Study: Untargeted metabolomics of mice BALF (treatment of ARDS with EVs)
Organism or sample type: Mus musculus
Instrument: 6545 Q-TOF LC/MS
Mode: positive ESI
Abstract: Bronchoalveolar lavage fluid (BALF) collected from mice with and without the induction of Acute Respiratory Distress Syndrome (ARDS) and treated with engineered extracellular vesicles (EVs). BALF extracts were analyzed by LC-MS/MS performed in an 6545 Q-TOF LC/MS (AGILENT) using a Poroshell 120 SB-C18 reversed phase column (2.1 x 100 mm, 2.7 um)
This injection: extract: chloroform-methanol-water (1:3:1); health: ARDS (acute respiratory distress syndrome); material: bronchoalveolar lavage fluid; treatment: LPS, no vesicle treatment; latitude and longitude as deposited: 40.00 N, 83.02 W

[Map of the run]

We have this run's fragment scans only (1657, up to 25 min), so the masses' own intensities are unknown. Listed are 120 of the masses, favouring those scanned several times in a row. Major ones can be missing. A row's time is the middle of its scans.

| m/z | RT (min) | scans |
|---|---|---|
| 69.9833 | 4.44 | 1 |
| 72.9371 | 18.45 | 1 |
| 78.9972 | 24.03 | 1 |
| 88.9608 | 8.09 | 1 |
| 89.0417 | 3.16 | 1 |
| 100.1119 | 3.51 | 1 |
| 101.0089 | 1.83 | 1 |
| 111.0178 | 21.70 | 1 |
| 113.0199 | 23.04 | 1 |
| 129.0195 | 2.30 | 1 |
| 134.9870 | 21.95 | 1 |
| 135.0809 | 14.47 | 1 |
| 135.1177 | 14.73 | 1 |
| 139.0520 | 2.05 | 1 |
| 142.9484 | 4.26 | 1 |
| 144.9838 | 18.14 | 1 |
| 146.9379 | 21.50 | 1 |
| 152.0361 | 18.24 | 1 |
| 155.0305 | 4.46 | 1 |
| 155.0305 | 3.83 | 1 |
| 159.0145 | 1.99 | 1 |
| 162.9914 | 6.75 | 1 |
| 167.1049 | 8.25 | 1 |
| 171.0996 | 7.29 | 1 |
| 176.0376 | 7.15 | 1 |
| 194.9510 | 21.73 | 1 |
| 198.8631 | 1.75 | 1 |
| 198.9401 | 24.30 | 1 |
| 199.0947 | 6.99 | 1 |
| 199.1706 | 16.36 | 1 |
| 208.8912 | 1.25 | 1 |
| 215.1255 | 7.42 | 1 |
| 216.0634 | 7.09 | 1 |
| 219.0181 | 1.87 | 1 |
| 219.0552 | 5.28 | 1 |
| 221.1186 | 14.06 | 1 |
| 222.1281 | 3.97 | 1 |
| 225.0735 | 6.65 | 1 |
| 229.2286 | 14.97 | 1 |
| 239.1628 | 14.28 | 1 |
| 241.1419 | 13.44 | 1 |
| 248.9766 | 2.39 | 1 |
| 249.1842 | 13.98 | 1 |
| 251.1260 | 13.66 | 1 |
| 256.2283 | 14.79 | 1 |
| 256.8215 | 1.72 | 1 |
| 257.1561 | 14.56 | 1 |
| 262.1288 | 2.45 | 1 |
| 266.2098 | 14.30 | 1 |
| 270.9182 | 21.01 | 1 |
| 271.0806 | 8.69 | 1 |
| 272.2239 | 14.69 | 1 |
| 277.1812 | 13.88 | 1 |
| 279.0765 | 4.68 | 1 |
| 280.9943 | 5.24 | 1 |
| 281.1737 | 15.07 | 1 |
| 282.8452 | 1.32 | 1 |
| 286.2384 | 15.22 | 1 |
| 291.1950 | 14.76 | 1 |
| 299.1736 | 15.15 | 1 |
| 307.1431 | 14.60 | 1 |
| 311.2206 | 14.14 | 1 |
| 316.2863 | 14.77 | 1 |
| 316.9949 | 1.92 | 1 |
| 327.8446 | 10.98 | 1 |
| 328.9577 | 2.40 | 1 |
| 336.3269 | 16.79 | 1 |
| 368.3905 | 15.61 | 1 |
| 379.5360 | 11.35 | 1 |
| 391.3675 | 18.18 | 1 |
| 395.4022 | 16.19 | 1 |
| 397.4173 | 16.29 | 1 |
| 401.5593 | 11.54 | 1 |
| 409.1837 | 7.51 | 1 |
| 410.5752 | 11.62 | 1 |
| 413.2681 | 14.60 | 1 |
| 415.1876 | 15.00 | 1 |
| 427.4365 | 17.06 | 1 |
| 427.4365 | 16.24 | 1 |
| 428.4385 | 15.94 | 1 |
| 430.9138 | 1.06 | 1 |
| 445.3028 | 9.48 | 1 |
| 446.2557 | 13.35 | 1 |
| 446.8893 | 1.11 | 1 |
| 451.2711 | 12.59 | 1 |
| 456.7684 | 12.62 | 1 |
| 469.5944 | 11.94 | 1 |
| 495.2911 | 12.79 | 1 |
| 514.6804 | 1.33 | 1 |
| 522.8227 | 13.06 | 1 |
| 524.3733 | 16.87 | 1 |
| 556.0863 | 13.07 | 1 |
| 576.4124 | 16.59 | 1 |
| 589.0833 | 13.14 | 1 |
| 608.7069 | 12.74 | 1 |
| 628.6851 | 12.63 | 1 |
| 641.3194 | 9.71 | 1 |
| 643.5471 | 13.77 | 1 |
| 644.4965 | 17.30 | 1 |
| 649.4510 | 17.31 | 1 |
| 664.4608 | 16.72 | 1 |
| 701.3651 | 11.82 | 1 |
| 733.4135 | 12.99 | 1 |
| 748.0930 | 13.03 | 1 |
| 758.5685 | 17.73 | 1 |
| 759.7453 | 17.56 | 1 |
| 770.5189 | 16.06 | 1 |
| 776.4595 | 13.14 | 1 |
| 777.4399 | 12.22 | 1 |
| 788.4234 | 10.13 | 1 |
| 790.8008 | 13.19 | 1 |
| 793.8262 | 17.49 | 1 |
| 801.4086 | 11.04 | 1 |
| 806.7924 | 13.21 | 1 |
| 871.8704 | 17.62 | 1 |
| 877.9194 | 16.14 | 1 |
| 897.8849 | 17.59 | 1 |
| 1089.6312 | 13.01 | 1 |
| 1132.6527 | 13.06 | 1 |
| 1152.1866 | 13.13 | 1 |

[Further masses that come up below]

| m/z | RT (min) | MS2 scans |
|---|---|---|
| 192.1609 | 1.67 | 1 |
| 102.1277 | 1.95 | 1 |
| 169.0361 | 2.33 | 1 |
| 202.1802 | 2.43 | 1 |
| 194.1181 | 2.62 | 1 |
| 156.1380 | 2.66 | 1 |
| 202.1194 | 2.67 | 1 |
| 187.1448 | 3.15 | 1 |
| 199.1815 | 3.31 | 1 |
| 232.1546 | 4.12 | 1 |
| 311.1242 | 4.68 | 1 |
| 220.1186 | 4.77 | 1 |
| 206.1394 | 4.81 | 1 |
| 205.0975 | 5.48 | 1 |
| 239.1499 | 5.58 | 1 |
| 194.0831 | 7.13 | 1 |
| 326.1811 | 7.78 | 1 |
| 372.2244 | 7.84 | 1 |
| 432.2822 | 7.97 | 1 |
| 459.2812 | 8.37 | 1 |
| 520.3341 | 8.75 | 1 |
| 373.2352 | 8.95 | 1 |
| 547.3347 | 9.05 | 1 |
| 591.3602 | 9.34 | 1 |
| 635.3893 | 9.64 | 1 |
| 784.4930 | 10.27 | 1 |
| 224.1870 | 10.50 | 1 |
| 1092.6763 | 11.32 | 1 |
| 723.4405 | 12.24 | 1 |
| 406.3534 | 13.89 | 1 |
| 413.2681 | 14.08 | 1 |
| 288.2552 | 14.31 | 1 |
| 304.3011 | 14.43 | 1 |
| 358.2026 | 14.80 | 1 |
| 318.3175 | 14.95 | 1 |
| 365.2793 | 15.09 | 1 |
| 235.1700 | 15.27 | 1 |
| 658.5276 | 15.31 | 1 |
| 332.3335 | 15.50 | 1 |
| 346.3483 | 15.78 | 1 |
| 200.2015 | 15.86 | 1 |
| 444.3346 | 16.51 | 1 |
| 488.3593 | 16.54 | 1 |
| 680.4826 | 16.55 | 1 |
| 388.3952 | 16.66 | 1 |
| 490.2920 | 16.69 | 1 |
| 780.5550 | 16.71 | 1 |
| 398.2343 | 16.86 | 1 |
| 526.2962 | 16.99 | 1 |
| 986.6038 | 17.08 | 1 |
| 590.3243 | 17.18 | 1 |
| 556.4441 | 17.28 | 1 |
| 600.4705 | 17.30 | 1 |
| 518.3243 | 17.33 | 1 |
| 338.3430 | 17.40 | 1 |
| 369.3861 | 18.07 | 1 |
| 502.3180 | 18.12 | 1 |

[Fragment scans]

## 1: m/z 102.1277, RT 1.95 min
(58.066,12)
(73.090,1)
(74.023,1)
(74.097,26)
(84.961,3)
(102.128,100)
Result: [M+H]+ of C6H15N, probably Triethylamine, CCN(CC)CC. Likely class: Organonitrogen compounds.
Chance of each structure for C6H15N [M+H]+:
Triethylamine, CCN(CC)CC: 0.75
something else: 0.25
Peak formulas, by exact mass:
58.066 = C3H8N+ (loss of C3H8)
74.097 = C4H12N+ (loss of C2H4)
102.128 = C6H16N+ precursor

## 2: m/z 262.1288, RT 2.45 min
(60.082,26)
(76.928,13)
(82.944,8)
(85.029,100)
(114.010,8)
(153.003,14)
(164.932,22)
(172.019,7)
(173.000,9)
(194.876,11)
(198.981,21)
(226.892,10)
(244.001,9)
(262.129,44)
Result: acylcarnitine; CAR 4:1;O2; C11H19NO6; [M+H]+.
Peak formulas, by exact mass:
60.082 = C3H10N+
85.029 = C4H5O2+
262.129 = C11H20NO6+ precursor

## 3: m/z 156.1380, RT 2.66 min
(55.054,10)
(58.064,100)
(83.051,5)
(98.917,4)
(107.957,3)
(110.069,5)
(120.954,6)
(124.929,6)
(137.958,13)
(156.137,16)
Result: [M+H]+ of C9H17NO, probably Triacetonamine, CC1(C)CC(=O)CC(C)(C)N1.
Chance of each structure for C9H17NO [M+H]+:
Triacetonamine, CC1(C)CC(=O)CC(C)(C)N1: 0.83
something else: 0.17
Peak formulas, by exact mass:
55.054 = C4H7+
58.064 = C3H8N+ (loss of C6H10O)
156.137 = C9H18NO+ precursor

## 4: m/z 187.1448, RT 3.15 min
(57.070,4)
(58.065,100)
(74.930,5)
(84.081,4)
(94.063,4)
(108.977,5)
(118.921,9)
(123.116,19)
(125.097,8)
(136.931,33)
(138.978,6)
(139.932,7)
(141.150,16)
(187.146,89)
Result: [M+H]+ of C9H18N2O2; best candidate, uncertain: 2,2,6,6-tetramethyl-4-nitropiperidine, CC1(C)CC([N+](=O)[O-])CC(C)(C)N1. Likely class: Allyl-type 1,3-dipolar organic compounds.
Chance of each structure for C9H18N2O2 [M+H]+:
2,2,6,6-tetramethyl-4-nitropiperidine, CC1(C)CC([N+](=O)[O-])CC(C)(C)N1: 0.65
(2,2,6,6-tetramethylpiperidin-4-yl) nitrite, CC1(C)CC(ON=O)CC(C)(C)N1: 0.04
something else: 0.31
Peak formulas, by exact mass:
57.070 = C4H9+
58.065 = C3H8N+
84.081 = C5H10N+
125.097 = C8H13O+ (loss of CH6N2O)
187.146 = C9H19N2O2+ precursor

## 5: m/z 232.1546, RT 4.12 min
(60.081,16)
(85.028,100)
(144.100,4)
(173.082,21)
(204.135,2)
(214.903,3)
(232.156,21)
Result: acylcarnitine; CAR 4:0; C11H21NO4; [M+H]+.
Peak formulas, by exact mass:
60.081 = C3H10N+
85.028 = C4H5O2+
173.082 = C8H13O4+ (loss of C3H9N)
232.156 = C11H22NO4+ precursor

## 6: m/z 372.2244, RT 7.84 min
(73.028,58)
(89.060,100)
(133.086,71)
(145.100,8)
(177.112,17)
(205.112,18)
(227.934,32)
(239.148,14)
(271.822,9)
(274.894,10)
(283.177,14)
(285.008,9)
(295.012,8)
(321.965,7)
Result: [M+NH4]+ of C15H30O9, probably O=C(O)CCOCCOCCOCCOCCOCCOCCO.
Chance of each structure for C15H30O9 [M+NH4]+:
O=C(O)CCOCCOCCOCCOCCOCCOCCO: 0.71
something else: 0.29
Peak formulas, by exact mass:
73.028 = C3H5O2+
89.060 = C4H9O2+ from *CCOCCO
133.086 = C6H13O3+ from *CCOCCOCCO
177.112 = C8H17O4+ from *CCOCCOCCOCCO
239.148 = C10H23O6+

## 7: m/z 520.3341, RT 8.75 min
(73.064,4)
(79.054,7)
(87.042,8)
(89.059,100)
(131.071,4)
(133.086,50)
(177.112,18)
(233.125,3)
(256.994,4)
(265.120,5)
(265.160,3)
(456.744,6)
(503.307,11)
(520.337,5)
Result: Tentative: undecaethylene glycol (C22H46O12, [M+NH4]+), C(CO)OCCOCCOCCOCCOCCOCCOCCOCCOCCOCCO, or a close isomer.
Peak formulas, by exact mass:
73.064 = C4H9O+
89.059 = C4H9O2+
131.071 = C6H11O3+
133.086 = C6H13O3+
177.112 = C8H17O4+
503.307 = C22H47O12+ (loss of NH3)
520.337 = C22H50NO12+ precursor

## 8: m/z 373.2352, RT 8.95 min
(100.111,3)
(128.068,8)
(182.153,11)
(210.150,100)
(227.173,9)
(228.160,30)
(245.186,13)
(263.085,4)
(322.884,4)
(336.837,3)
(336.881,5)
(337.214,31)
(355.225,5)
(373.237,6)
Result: [M+H]+ of C18H32N2O6; best candidate, uncertain: O=C(O)CCCCC(=O)NCCCCCCNC(=O)CCCCC(=O)O.
Chance of each structure for C18H32N2O6 [M+H]+:
O=C(O)CCCCC(=O)NCCCCCCNC(=O)CCCCC(=O)O: 0.67
CC1(C)OC(=O)N(CCCCCCN2C(=O)OC(C)(C)C2(C)O)C1(C)O: 0.04
something else: 0.29
Peak formulas, by exact mass:
182.153 = C11H20NO+
210.150 = C12H20NO2+
228.160 = C12H22NO3+
245.186 = C12H25N2O3+
337.214 = C18H29N2O4+ (loss of 2 H2O)
355.225 = C18H31N2O5+ (loss of H2O)
373.237 = C18H33N2O6+ precursor

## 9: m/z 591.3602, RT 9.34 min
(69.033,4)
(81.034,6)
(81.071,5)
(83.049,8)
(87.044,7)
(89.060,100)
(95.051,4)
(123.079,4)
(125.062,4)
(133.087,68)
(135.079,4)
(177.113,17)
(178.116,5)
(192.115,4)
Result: C26H54O14, [M+H]+: HO-PEG13-OH or an isomer (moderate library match). OCCOCCOCCOCCOCCOCCOCCOCCOCCOCCOCCOCCOCCO.
Peak formulas, by exact mass:
87.044 = C4H7O2+
89.060 = C4H9O2+
133.087 = C6H13O3+
177.113 = C8H17O4+

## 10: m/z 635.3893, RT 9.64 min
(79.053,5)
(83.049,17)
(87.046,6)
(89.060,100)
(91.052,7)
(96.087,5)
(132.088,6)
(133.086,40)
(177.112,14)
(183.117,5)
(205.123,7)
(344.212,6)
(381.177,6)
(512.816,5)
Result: [M+H]+ of C28H58O15, probably HO-PEG14-OH, OCCOCCOCCOCCOCCOCCOCCOCCOCCOCCOCCOCCOCCOCCO.
Chance of each structure for C28H58O15 [M+H]+:
HO-PEG14-OH, OCCOCCOCCOCCOCCOCCOCCOCCOCCOCCOCCOCCOCCOCCO: 0.83
something else: 0.17
Peak formulas, by exact mass:
79.053 = C6H7+
83.049 = C5H7O+
89.060 = C4H9O2+ from *CCOCCO
133.086 = C6H13O3+ from *CCOCCOCCO
177.112 = C8H17O4+ from *CCOCCOCCOCCO
183.117 = C14H15+
205.123 = C13H17O2+

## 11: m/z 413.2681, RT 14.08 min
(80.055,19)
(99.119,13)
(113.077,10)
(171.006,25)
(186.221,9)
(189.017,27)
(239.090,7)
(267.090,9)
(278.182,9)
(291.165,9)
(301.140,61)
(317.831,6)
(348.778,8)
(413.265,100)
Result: Tentatively Diisooctyl phthalate, CC(C)CCCCCOC(=O)c1ccccc1C(=O)OCCCCCC(C)C or a related isomer (C24H38O4, [M+Na]+).

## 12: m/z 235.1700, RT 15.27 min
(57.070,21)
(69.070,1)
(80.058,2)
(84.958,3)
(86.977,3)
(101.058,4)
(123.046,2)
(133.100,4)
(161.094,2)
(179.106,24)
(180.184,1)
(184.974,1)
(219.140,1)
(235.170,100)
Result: Tentatively 3,5-Ditert-butyl-4-hydroxybenzaldehyde, CC(C)(C)c1cc(C=O)cc(C(C)(C)C)c1O or a related isomer (C15H22O2, [M+H]+). A better scan would help confirm this.
Chance of each structure for C15H22O2 [M+H]+:
3,5-Ditert-butyl-4-hydroxybenzaldehyde, CC(C)(C)c1cc(C=O)cc(C(C)(C)C)c1O: 0.30
3,5-Di-tert-butylsalicylaldehyde, CC(C)(C)c1cc(C=O)c(O)c(C(C)(C)C)c1: 0.11
methyl 2-(4-tert-butylphenyl)butanoate, CCC(C(=O)OC)c1ccc(C(C)(C)C)cc1: 0.03
something else: 0.56
Peak formulas, by exact mass:
57.070 = C4H9+
179.106 = C11H15O2+ (loss of C4H8)
235.170 = C15H23O2+ precursor

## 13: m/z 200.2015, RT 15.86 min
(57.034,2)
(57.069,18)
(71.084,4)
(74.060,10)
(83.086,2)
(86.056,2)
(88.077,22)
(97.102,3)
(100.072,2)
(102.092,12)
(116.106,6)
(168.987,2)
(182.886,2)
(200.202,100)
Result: Likely Dodecanamide, CCCCCCCCCCCC(N)=O or a close isomer (C12H25NO, [M+H]+).
Peak formulas, by exact mass:
57.034 = C3H5O+
57.069 = C4H9+
74.060 = C3H8NO+
83.086 = C6H11+
88.077 = C4H10NO+
97.102 = C7H13+
102.092 = C5H12NO+ (loss of C7H14)
116.106 = C6H14NO+ (loss of C6H12)
200.202 = C12H26NO+ precursor

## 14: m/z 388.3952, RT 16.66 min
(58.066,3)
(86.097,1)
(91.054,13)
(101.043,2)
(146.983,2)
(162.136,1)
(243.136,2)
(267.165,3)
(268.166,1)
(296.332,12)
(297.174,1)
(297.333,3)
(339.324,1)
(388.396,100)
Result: Tentatively N-Benzyldimethylstearyl ammonium, CCCCCCCCCCCCCCCCCC[N+](C)(C)Cc1ccccc1 or a related isomer (C27H50N, [M]+). Likely class: Benzene and substituted derivatives.
Peak formulas, by exact mass:
58.066 = C3H8N+
86.097 = C5H12N+
91.054 = C7H7+
296.332 = C20H42N+ (loss of C7H8)
388.396 = C27H50N+ precursor

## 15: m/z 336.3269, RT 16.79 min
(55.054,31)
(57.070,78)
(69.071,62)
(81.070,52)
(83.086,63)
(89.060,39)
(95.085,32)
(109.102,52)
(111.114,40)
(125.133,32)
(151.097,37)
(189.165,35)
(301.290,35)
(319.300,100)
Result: Tentatively the lipid FA 22:2 amide (C22H41NO, [M+H]+).
Peak formulas, by exact mass:
55.054 = C4H7+
57.070 = C4H9+
69.071 = C5H9+
81.070 = C6H9+
83.086 = C6H11+
95.085 = C7H11+
109.102 = C8H13+
125.133 = C9H17+
301.290 = C22H37+ (loss of H2O + NH3)
319.300 = C22H39O+ (loss of NH3)

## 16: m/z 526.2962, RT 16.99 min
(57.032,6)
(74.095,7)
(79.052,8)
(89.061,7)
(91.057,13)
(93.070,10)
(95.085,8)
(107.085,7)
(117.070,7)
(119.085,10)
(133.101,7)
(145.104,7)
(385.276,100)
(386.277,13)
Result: LPE 22:6, C27H44NO7P, [M+H]+; lysophosphatidylethanolamine by its class-specific fragments.
Peak formulas, by exact mass:
57.032 = C3H5O+
93.070 = C7H9+
95.085 = C7H11+
107.085 = C8H11+
117.070 = C9H9+
119.085 = C9H11+
133.101 = C10H13+
385.276 = C25H37O3+

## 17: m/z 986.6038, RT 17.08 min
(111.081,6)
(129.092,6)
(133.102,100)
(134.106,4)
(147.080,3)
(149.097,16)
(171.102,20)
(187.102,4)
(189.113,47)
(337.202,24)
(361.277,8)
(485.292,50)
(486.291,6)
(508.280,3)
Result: [2M+NH4]+ of C29H40O6, probably CCCc1ccc(C2OC(C(O)CO)C3OC(c4ccc(CCC)cc4)OC(CCC)C3O2)cc1. This ion alone may not settle the call.
Peak formulas, by exact mass:
111.081 = C7H11O+
129.092 = C7H13O2+
133.102 = C10H13+
149.097 = C10H13O+
171.102 = C9H15O3+
189.113 = C9H17O4+
337.202 = C19H29O5+
486.291 = C21H44NO11+

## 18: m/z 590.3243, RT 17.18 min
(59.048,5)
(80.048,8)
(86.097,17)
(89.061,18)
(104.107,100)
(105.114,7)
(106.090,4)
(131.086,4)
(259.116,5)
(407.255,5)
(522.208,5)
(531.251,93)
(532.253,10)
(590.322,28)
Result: Tentatively the lipid LPC 22:6 (C30H50NO7P, [M+Na]+).
Peak formulas, by exact mass:
59.048 = C3H7O+
80.048 = C5H6N+
86.097 = C5H12N+
104.107 = C5H14NO+
531.251 = C27H41NaO7P+ (loss of C3H9N)
590.322 = C30H50NNaO7P+ precursor

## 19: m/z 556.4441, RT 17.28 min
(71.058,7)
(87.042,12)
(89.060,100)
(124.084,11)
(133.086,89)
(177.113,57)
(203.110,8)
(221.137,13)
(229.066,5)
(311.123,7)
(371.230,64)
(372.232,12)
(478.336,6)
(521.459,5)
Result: Likely Octaethylene glycol monododecyl ether, CCCCCCCCCCCCOCCOCCOCCOCCOCCOCCOCCOCCO or a close isomer (C28H58O9, [M+NH4]+).
Peak formulas, by exact mass:
89.060 = C4H9O2+
133.086 = C6H13O3+
177.113 = C8H17O4+
221.137 = C10H21O5+
371.230 = C16H35O9+

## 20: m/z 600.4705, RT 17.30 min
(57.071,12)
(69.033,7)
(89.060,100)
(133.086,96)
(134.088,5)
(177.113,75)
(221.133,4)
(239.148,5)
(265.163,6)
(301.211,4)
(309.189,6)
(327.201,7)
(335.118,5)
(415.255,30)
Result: Tentatively Polidocanol, CCCCCCCCCCCCOCCOCCOCCOCCOCCOCCOCCOCCOCCO or a related isomer (C30H62O10, [M+NH4]+).
Peak formulas, by exact mass:
57.071 = C4H9+
69.033 = C4H5O+
89.060 = C4H9O2+
133.086 = C6H13O3+
177.113 = C8H17O4+
221.133 = C17H17+
239.148 = C10H23O6+
265.163 = C12H25O6+
309.189 = C14H29O7+
327.201 = C14H31O8+
415.255 = C18H39O10+

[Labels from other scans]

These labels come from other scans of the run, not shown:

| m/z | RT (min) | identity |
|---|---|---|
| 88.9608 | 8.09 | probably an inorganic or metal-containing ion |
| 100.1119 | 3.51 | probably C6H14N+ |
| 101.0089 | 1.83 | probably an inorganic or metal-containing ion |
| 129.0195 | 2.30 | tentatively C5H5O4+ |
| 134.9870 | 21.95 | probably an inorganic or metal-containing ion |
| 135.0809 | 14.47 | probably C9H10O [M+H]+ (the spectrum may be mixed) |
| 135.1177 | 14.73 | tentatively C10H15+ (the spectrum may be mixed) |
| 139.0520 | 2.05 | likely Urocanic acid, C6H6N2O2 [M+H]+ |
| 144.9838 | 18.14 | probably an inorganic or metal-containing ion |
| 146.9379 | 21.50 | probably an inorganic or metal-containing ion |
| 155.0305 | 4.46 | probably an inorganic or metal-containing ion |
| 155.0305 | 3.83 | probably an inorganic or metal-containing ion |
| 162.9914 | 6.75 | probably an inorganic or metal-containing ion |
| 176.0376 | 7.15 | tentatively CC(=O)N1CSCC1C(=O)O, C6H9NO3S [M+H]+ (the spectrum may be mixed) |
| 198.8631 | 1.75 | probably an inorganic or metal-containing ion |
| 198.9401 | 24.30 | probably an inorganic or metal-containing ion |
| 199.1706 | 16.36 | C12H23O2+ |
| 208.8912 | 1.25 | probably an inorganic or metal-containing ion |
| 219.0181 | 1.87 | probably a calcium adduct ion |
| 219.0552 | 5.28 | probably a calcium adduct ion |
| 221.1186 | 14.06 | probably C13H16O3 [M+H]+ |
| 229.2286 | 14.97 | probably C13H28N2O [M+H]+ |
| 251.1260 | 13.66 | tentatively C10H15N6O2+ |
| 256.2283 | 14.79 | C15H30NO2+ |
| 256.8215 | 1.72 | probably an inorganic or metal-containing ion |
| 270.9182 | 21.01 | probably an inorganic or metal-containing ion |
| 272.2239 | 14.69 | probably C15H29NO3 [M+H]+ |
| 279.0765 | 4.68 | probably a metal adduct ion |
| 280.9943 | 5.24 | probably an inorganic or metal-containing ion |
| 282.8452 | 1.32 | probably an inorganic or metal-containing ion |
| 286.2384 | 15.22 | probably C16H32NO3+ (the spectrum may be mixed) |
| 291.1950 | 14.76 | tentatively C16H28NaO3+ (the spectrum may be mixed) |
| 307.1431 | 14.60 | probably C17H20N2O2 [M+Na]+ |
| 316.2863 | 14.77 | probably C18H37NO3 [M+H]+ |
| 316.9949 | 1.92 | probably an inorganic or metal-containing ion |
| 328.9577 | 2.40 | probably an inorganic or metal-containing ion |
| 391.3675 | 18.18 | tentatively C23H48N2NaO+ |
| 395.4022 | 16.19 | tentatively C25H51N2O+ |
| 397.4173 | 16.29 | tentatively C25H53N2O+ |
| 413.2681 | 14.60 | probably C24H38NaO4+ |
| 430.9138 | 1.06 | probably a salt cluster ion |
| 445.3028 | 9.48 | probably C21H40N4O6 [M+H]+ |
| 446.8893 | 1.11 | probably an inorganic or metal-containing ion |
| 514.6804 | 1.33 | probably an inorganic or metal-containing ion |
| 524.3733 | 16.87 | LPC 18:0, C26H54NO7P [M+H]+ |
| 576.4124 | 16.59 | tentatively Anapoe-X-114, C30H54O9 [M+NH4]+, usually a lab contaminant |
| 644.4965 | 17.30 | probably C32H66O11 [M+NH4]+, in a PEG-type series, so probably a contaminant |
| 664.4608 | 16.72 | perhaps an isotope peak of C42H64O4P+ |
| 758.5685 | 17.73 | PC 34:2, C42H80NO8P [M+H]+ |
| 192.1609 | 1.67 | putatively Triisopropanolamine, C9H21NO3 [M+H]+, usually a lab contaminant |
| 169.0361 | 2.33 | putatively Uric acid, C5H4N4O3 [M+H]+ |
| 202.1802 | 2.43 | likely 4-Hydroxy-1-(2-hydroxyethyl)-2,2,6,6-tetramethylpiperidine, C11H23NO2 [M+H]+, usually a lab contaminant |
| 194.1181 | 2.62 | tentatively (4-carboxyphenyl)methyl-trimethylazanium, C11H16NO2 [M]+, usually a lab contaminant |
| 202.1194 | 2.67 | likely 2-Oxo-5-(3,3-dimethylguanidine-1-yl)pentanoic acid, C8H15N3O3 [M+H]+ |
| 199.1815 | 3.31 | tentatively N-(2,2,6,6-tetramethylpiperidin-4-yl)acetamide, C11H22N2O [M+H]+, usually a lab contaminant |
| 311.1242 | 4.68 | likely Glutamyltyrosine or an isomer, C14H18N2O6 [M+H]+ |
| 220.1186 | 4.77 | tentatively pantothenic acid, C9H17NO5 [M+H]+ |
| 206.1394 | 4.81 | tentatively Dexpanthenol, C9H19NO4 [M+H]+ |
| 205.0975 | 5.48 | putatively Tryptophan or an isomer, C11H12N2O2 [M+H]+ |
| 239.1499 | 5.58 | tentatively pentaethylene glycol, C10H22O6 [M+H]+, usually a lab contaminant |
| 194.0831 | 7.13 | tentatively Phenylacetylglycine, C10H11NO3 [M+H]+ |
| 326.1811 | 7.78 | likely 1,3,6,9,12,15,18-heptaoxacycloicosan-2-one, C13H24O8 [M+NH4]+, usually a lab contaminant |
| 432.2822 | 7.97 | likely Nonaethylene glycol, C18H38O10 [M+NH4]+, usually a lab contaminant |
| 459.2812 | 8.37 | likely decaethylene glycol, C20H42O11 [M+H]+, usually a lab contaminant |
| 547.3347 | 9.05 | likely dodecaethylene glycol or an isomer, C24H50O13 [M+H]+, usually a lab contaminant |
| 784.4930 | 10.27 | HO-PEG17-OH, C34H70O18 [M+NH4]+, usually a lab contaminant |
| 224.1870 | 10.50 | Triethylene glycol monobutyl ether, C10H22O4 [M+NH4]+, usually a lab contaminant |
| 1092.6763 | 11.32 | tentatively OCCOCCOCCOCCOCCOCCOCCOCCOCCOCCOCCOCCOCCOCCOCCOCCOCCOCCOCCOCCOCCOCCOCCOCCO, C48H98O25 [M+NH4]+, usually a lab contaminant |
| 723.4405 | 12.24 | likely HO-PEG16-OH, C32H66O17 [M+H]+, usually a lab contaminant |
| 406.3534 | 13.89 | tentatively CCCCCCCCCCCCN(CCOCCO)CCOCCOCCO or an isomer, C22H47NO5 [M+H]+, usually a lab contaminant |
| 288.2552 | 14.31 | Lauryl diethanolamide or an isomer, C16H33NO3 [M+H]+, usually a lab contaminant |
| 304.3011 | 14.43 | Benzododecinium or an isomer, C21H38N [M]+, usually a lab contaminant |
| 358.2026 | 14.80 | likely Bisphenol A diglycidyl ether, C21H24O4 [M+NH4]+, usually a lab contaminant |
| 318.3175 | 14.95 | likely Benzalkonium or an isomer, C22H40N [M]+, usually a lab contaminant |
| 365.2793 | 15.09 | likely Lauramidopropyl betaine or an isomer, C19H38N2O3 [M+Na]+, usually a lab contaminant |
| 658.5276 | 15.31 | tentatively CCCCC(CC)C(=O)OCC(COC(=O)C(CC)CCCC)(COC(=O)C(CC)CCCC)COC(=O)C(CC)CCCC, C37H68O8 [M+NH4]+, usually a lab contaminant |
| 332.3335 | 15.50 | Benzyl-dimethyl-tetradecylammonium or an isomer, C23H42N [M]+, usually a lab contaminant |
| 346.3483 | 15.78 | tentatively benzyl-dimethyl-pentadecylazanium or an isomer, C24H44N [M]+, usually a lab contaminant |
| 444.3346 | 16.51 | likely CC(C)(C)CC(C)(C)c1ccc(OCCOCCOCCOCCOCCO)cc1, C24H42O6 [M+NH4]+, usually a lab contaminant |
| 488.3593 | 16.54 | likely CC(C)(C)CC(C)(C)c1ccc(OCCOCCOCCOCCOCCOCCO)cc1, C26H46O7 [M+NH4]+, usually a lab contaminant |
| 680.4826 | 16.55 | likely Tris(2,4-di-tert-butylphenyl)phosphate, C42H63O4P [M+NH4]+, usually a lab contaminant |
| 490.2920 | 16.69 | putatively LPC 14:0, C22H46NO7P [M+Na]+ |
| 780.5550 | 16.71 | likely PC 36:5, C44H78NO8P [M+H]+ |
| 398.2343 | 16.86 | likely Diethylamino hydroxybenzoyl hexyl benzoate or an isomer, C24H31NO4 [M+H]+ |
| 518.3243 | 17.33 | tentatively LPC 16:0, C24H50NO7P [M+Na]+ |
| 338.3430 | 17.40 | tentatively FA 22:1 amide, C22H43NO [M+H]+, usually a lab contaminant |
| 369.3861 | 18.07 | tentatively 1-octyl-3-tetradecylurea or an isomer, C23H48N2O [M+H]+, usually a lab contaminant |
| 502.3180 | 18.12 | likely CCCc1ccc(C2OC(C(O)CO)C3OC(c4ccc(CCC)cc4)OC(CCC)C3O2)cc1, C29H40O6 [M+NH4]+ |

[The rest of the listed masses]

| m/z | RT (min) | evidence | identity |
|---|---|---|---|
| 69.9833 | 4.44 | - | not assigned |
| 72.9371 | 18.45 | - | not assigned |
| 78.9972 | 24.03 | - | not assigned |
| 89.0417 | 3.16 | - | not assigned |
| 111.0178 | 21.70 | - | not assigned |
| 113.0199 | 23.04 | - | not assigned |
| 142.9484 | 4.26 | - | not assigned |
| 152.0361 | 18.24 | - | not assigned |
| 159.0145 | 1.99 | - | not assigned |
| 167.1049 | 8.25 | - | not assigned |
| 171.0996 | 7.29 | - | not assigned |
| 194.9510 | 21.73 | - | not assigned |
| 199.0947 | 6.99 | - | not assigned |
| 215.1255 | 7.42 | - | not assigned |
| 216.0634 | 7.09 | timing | probably [M+Na]+ of the molecule that gives 194.0831 (tentatively Phenylacetylglycine) |
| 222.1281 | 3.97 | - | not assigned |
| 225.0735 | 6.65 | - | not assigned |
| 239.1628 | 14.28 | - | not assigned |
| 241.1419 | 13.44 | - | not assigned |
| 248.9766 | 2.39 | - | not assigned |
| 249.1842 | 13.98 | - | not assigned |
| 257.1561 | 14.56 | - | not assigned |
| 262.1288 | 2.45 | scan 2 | CAR 4:1;O2, C11H19NO6 [M+H]+ |
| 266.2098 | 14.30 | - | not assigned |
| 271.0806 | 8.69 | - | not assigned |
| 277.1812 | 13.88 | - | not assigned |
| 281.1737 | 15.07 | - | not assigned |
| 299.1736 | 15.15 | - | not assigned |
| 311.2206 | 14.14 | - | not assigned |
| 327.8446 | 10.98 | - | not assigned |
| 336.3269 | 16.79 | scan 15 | tentatively FA 22:2 amide, C22H41NO [M+H]+, usually a lab contaminant |
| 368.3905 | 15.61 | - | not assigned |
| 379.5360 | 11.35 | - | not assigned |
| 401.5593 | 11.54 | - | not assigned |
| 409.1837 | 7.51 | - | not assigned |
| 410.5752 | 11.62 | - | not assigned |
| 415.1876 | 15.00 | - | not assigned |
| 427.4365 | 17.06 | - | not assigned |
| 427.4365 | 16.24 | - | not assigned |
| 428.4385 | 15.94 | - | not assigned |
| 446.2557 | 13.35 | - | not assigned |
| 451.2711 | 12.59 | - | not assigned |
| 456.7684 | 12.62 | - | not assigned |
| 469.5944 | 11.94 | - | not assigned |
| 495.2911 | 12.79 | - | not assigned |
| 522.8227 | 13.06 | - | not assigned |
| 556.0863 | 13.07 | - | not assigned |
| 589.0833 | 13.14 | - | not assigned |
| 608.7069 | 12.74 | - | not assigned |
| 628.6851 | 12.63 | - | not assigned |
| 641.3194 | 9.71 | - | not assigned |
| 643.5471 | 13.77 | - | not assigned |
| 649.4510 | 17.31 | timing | probably [M+Na]+ of the molecule that gives 644.4965 (C32H66O11), in a PEG-type series, so probably a contaminant |
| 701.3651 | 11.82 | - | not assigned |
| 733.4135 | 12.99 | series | probably an ethoxylated polymer, in a series 44.026 Da apart in neutral mass |
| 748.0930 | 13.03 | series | probably an ethoxylated polymer, in a series 44.026 Da apart in neutral mass |
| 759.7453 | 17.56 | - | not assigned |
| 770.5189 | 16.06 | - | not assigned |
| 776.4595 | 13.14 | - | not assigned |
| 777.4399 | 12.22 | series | probably an ethoxylated polymer, in a series 44.026 Da apart in neutral mass |
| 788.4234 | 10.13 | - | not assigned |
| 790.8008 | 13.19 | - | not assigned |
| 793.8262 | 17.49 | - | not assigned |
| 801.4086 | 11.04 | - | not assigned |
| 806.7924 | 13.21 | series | probably an ethoxylated polymer, in a series 44.026 Da apart in neutral mass |
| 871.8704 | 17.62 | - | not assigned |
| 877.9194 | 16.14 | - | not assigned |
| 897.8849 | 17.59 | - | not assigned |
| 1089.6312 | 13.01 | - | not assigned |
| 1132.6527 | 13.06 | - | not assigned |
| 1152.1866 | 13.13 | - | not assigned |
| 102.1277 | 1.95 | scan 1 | likely Triethylamine, C6H15N [M+H]+, usually a lab contaminant |
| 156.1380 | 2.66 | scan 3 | likely Triacetonamine, C9H17NO [M+H]+, usually a lab contaminant |
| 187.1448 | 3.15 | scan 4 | tentatively 2,2,6,6-tetramethyl-4-nitropiperidine, C9H18N2O2 [M+H]+, usually a lab contaminant |
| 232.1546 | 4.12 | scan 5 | CAR 4:0, C11H21NO4 [M+H]+ |
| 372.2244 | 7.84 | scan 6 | likely O=C(O)CCOCCOCCOCCOCCOCCOCCO, C15H30O9 [M+NH4]+, usually a lab contaminant |
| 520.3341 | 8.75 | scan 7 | tentatively undecaethylene glycol or an isomer, C22H46O12 [M+NH4]+, usually a lab contaminant |
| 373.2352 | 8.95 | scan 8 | tentatively O=C(O)CCCCC(=O)NCCCCCCNC(=O)CCCCC(=O)O, C18H32N2O6 [M+H]+, usually a lab contaminant |
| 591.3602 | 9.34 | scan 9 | tentatively HO-PEG13-OH or an isomer, C26H54O14 [M+H]+, usually a lab contaminant |
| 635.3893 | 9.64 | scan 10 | likely HO-PEG14-OH, C28H58O15 [M+H]+, usually a lab contaminant |
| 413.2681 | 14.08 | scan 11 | tentatively Diisooctyl phthalate or an isomer, C24H38O4 [M+Na]+, usually a lab contaminant |
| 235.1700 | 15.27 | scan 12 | tentatively 3,5-Ditert-butyl-4-hydroxybenzaldehyde or an isomer, C15H22O2 [M+H]+, usually a lab contaminant |
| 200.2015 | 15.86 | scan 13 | likely Dodecanamide or an isomer, C12H25NO [M+H]+, usually a lab contaminant |
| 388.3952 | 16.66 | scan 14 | tentatively N-Benzyldimethylstearyl ammonium or an isomer, C27H50N [M]+, usually a lab contaminant |
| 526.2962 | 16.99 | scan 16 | LPE 22:6, C27H44NO7P [M+H]+ |
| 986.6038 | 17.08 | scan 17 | likely CCCc1ccc(C2OC(C(O)CO)C3OC(c4ccc(CCC)cc4)OC(CCC)C3O2)cc1, C29H40O6 [2M+NH4]+ |
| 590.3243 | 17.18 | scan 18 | tentatively LPC 22:6, C30H50NO7P [M+Na]+ |
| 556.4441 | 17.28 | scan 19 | likely Octaethylene glycol monododecyl ether or an isomer, C28H58O9 [M+NH4]+, usually a lab contaminant |
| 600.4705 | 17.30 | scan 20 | tentatively Polidocanol or an isomer, C30H62O10 [M+NH4]+, usually a lab contaminant |

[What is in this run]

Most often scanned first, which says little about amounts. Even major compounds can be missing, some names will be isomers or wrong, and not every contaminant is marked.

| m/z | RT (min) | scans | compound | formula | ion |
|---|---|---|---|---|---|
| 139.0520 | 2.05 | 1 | likely Urocanic acid | C6H6N2O2 | [M+H]+ |
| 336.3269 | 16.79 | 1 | tentatively FA 22:2 amide, usually a lab contaminant | C22H41NO | [M+H]+ |
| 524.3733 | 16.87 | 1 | LPC 18:0 | C26H54NO7P | [M+H]+ |
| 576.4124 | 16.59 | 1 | tentatively Anapoe-X-114, usually a lab contaminant | C30H54O9 | [M+NH4]+ |
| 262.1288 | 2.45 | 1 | CAR 4:1;O2 | C11H19NO6 | [M+H]+ |
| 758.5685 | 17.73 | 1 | PC 34:2 | C42H80NO8P | [M+H]+ |
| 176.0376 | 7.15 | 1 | tentatively CC(=O)N1CSCC1C(=O)O (the spectrum may be mixed) | C6H9NO3S | [M+H]+ |
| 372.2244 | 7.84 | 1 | likely O=C(O)CCOCCOCCOCCOCCOCCOCCO, usually a lab contaminant | C15H30O9 | [M+NH4]+ |
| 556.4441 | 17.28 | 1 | likely Octaethylene glycol monododecyl ether or an isomer, usually a lab contaminant | C28H58O9 | [M+NH4]+ |
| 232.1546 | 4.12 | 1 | CAR 4:0 | C11H21NO4 | [M+H]+ |
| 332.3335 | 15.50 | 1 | Benzyl-dimethyl-tetradecylammonium or an isomer, usually a lab contaminant | C23H42N | [M]+ |
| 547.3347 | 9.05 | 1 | likely dodecaethylene glycol or an isomer, usually a lab contaminant | C24H50O13 | [M+H]+ |
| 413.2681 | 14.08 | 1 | tentatively Diisooctyl phthalate or an isomer, usually a lab contaminant | C24H38O4 | [M+Na]+ |
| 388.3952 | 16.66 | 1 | tentatively N-Benzyldimethylstearyl ammonium or an isomer, usually a lab contaminant | C27H50N | [M]+ |
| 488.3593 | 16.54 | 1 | likely CC(C)(C)CC(C)(C)c1ccc(OCCOCCOCCOCCOCCOCCO)cc1, usually a lab contaminant | C26H46O7 | [M+NH4]+ |
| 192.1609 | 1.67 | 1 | putatively Triisopropanolamine, usually a lab contaminant | C9H21NO3 | [M+H]+ |
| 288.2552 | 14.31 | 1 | Lauryl diethanolamide or an isomer, usually a lab contaminant | C16H33NO3 | [M+H]+ |
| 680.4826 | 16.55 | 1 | likely Tris(2,4-di-tert-butylphenyl)phosphate, usually a lab contaminant | C42H63O4P | [M+NH4]+ |
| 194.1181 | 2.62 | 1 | tentatively (4-carboxyphenyl)methyl-trimethylazanium, usually a lab contaminant | C11H16NO2 | [M]+ |
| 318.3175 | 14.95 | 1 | likely Benzalkonium or an isomer, usually a lab contaminant | C22H40N | [M]+ |
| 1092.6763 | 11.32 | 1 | tentatively OCCOCCOCCOCCOCCOCCOCCOCCOCCOCCOCCOCCOCCOCCOCCOCCOCCOCCOCCOCCOCCOCCOCCOCCO, usually a lab contaminant | C48H98O25 | [M+NH4]+ |
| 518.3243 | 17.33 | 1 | tentatively LPC 16:0 | C24H50NO7P | [M+Na]+ |
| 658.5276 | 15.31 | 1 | tentatively CCCCC(CC)C(=O)OCC(COC(=O)C(CC)CCCC)(COC(=O)C(CC)CCCC)COC(=O)C(CC)CCCC, usually a lab contaminant | C37H68O8 | [M+NH4]+ |
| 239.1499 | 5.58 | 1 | tentatively pentaethylene glycol, usually a lab contaminant | C10H22O6 | [M+H]+ |
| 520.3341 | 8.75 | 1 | tentatively undecaethylene glycol or an isomer, usually a lab contaminant | C22H46O12 | [M+NH4]+ |
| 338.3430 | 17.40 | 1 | tentatively FA 22:1 amide, usually a lab contaminant | C22H43NO | [M+H]+ |
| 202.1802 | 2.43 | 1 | likely 4-Hydroxy-1-(2-hydroxyethyl)-2,2,6,6-tetramethylpiperidine, usually a lab contaminant | C11H23NO2 | [M+H]+ |
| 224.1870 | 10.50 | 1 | Triethylene glycol monobutyl ether, usually a lab contaminant | C10H22O4 | [M+NH4]+ |
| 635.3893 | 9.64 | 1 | likely HO-PEG14-OH, usually a lab contaminant | C28H58O15 | [M+H]+ |
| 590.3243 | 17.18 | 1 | tentatively LPC 22:6 | C30H50NO7P | [M+Na]+ |
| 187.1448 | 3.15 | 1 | tentatively 2,2,6,6-tetramethyl-4-nitropiperidine, usually a lab contaminant | C9H18N2O2 | [M+H]+ |
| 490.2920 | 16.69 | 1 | putatively LPC 14:0 | C22H46NO7P | [M+Na]+ |
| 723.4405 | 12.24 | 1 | likely HO-PEG16-OH, usually a lab contaminant | C32H66O17 | [M+H]+ |
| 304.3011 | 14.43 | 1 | Benzododecinium or an isomer, usually a lab contaminant | C21H38N | [M]+ |
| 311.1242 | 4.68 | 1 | likely Glutamyltyrosine or an isomer | C14H18N2O6 | [M+H]+ |
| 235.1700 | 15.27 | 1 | tentatively 3,5-Ditert-butyl-4-hydroxybenzaldehyde or an isomer, usually a lab contaminant | C15H22O2 | [M+H]+ |
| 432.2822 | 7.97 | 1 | likely Nonaethylene glycol, usually a lab contaminant | C18H38O10 | [M+NH4]+ |
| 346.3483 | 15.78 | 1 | tentatively benzyl-dimethyl-pentadecylazanium or an isomer, usually a lab contaminant | C24H44N | [M]+ |
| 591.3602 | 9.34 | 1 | tentatively HO-PEG13-OH or an isomer, usually a lab contaminant | C26H54O14 | [M+H]+ |
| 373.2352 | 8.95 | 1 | tentatively O=C(O)CCCCC(=O)NCCCCCCNC(=O)CCCCC(=O)O, usually a lab contaminant | C18H32N2O6 | [M+H]+ |
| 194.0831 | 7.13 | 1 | tentatively Phenylacetylglycine | C10H11NO3 | [M+H]+ |
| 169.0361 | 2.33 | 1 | putatively Uric acid | C5H4N4O3 | [M+H]+ |
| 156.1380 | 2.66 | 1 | likely Triacetonamine, usually a lab contaminant | C9H17NO | [M+H]+ |
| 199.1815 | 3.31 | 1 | tentatively N-(2,2,6,6-tetramethylpiperidin-4-yl)acetamide, usually a lab contaminant | C11H22N2O | [M+H]+ |
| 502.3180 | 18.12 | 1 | likely CCCc1ccc(C2OC(C(O)CO)C3OC(c4ccc(CCC)cc4)OC(CCC)C3O2)cc1 | C29H40O6 | [M+NH4]+ |
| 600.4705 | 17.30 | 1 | tentatively Polidocanol or an isomer, usually a lab contaminant | C30H62O10 | [M+NH4]+ |
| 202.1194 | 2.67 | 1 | likely 2-Oxo-5-(3,3-dimethylguanidine-1-yl)pentanoic acid | C8H15N3O3 | [M+H]+ |
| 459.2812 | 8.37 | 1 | likely decaethylene glycol, usually a lab contaminant | C20H42O11 | [M+H]+ |
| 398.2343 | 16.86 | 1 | likely Diethylamino hydroxybenzoyl hexyl benzoate or an isomer | C24H31NO4 | [M+H]+ |
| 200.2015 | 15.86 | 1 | likely Dodecanamide or an isomer, usually a lab contaminant | C12H25NO | [M+H]+ |
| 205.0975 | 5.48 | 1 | putatively Tryptophan or an isomer | C11H12N2O2 | [M+H]+ |
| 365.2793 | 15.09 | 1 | likely Lauramidopropyl betaine or an isomer, usually a lab contaminant | C19H38N2O3 | [M+Na]+ |
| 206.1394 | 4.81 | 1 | tentatively Dexpanthenol | C9H19NO4 | [M+H]+ |
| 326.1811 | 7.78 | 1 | likely 1,3,6,9,12,15,18-heptaoxacycloicosan-2-one, usually a lab contaminant | C13H24O8 | [M+NH4]+ |
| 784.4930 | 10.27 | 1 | HO-PEG17-OH, usually a lab contaminant | C34H70O18 | [M+NH4]+ |
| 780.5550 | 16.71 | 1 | likely PC 36:5 | C44H78NO8P | [M+H]+ |
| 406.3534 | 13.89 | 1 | tentatively CCCCCCCCCCCCN(CCOCCO)CCOCCOCCO or an isomer, usually a lab contaminant | C22H47NO5 | [M+H]+ |
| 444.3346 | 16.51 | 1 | likely CC(C)(C)CC(C)(C)c1ccc(OCCOCCOCCOCCOCCO)cc1, usually a lab contaminant | C24H42O6 | [M+NH4]+ |
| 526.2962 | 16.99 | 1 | LPE 22:6 | C27H44NO7P | [M+H]+ |
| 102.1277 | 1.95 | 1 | likely Triethylamine, usually a lab contaminant | C6H15N | [M+H]+ |
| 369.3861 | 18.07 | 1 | tentatively 1-octyl-3-tetradecylurea or an isomer, usually a lab contaminant | C23H48N2O | [M+H]+ |
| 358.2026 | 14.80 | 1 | likely Bisphenol A diglycidyl ether, usually a lab contaminant | C21H24O4 | [M+NH4]+ |
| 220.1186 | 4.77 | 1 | tentatively pantothenic acid | C9H17NO5 | [M+H]+ |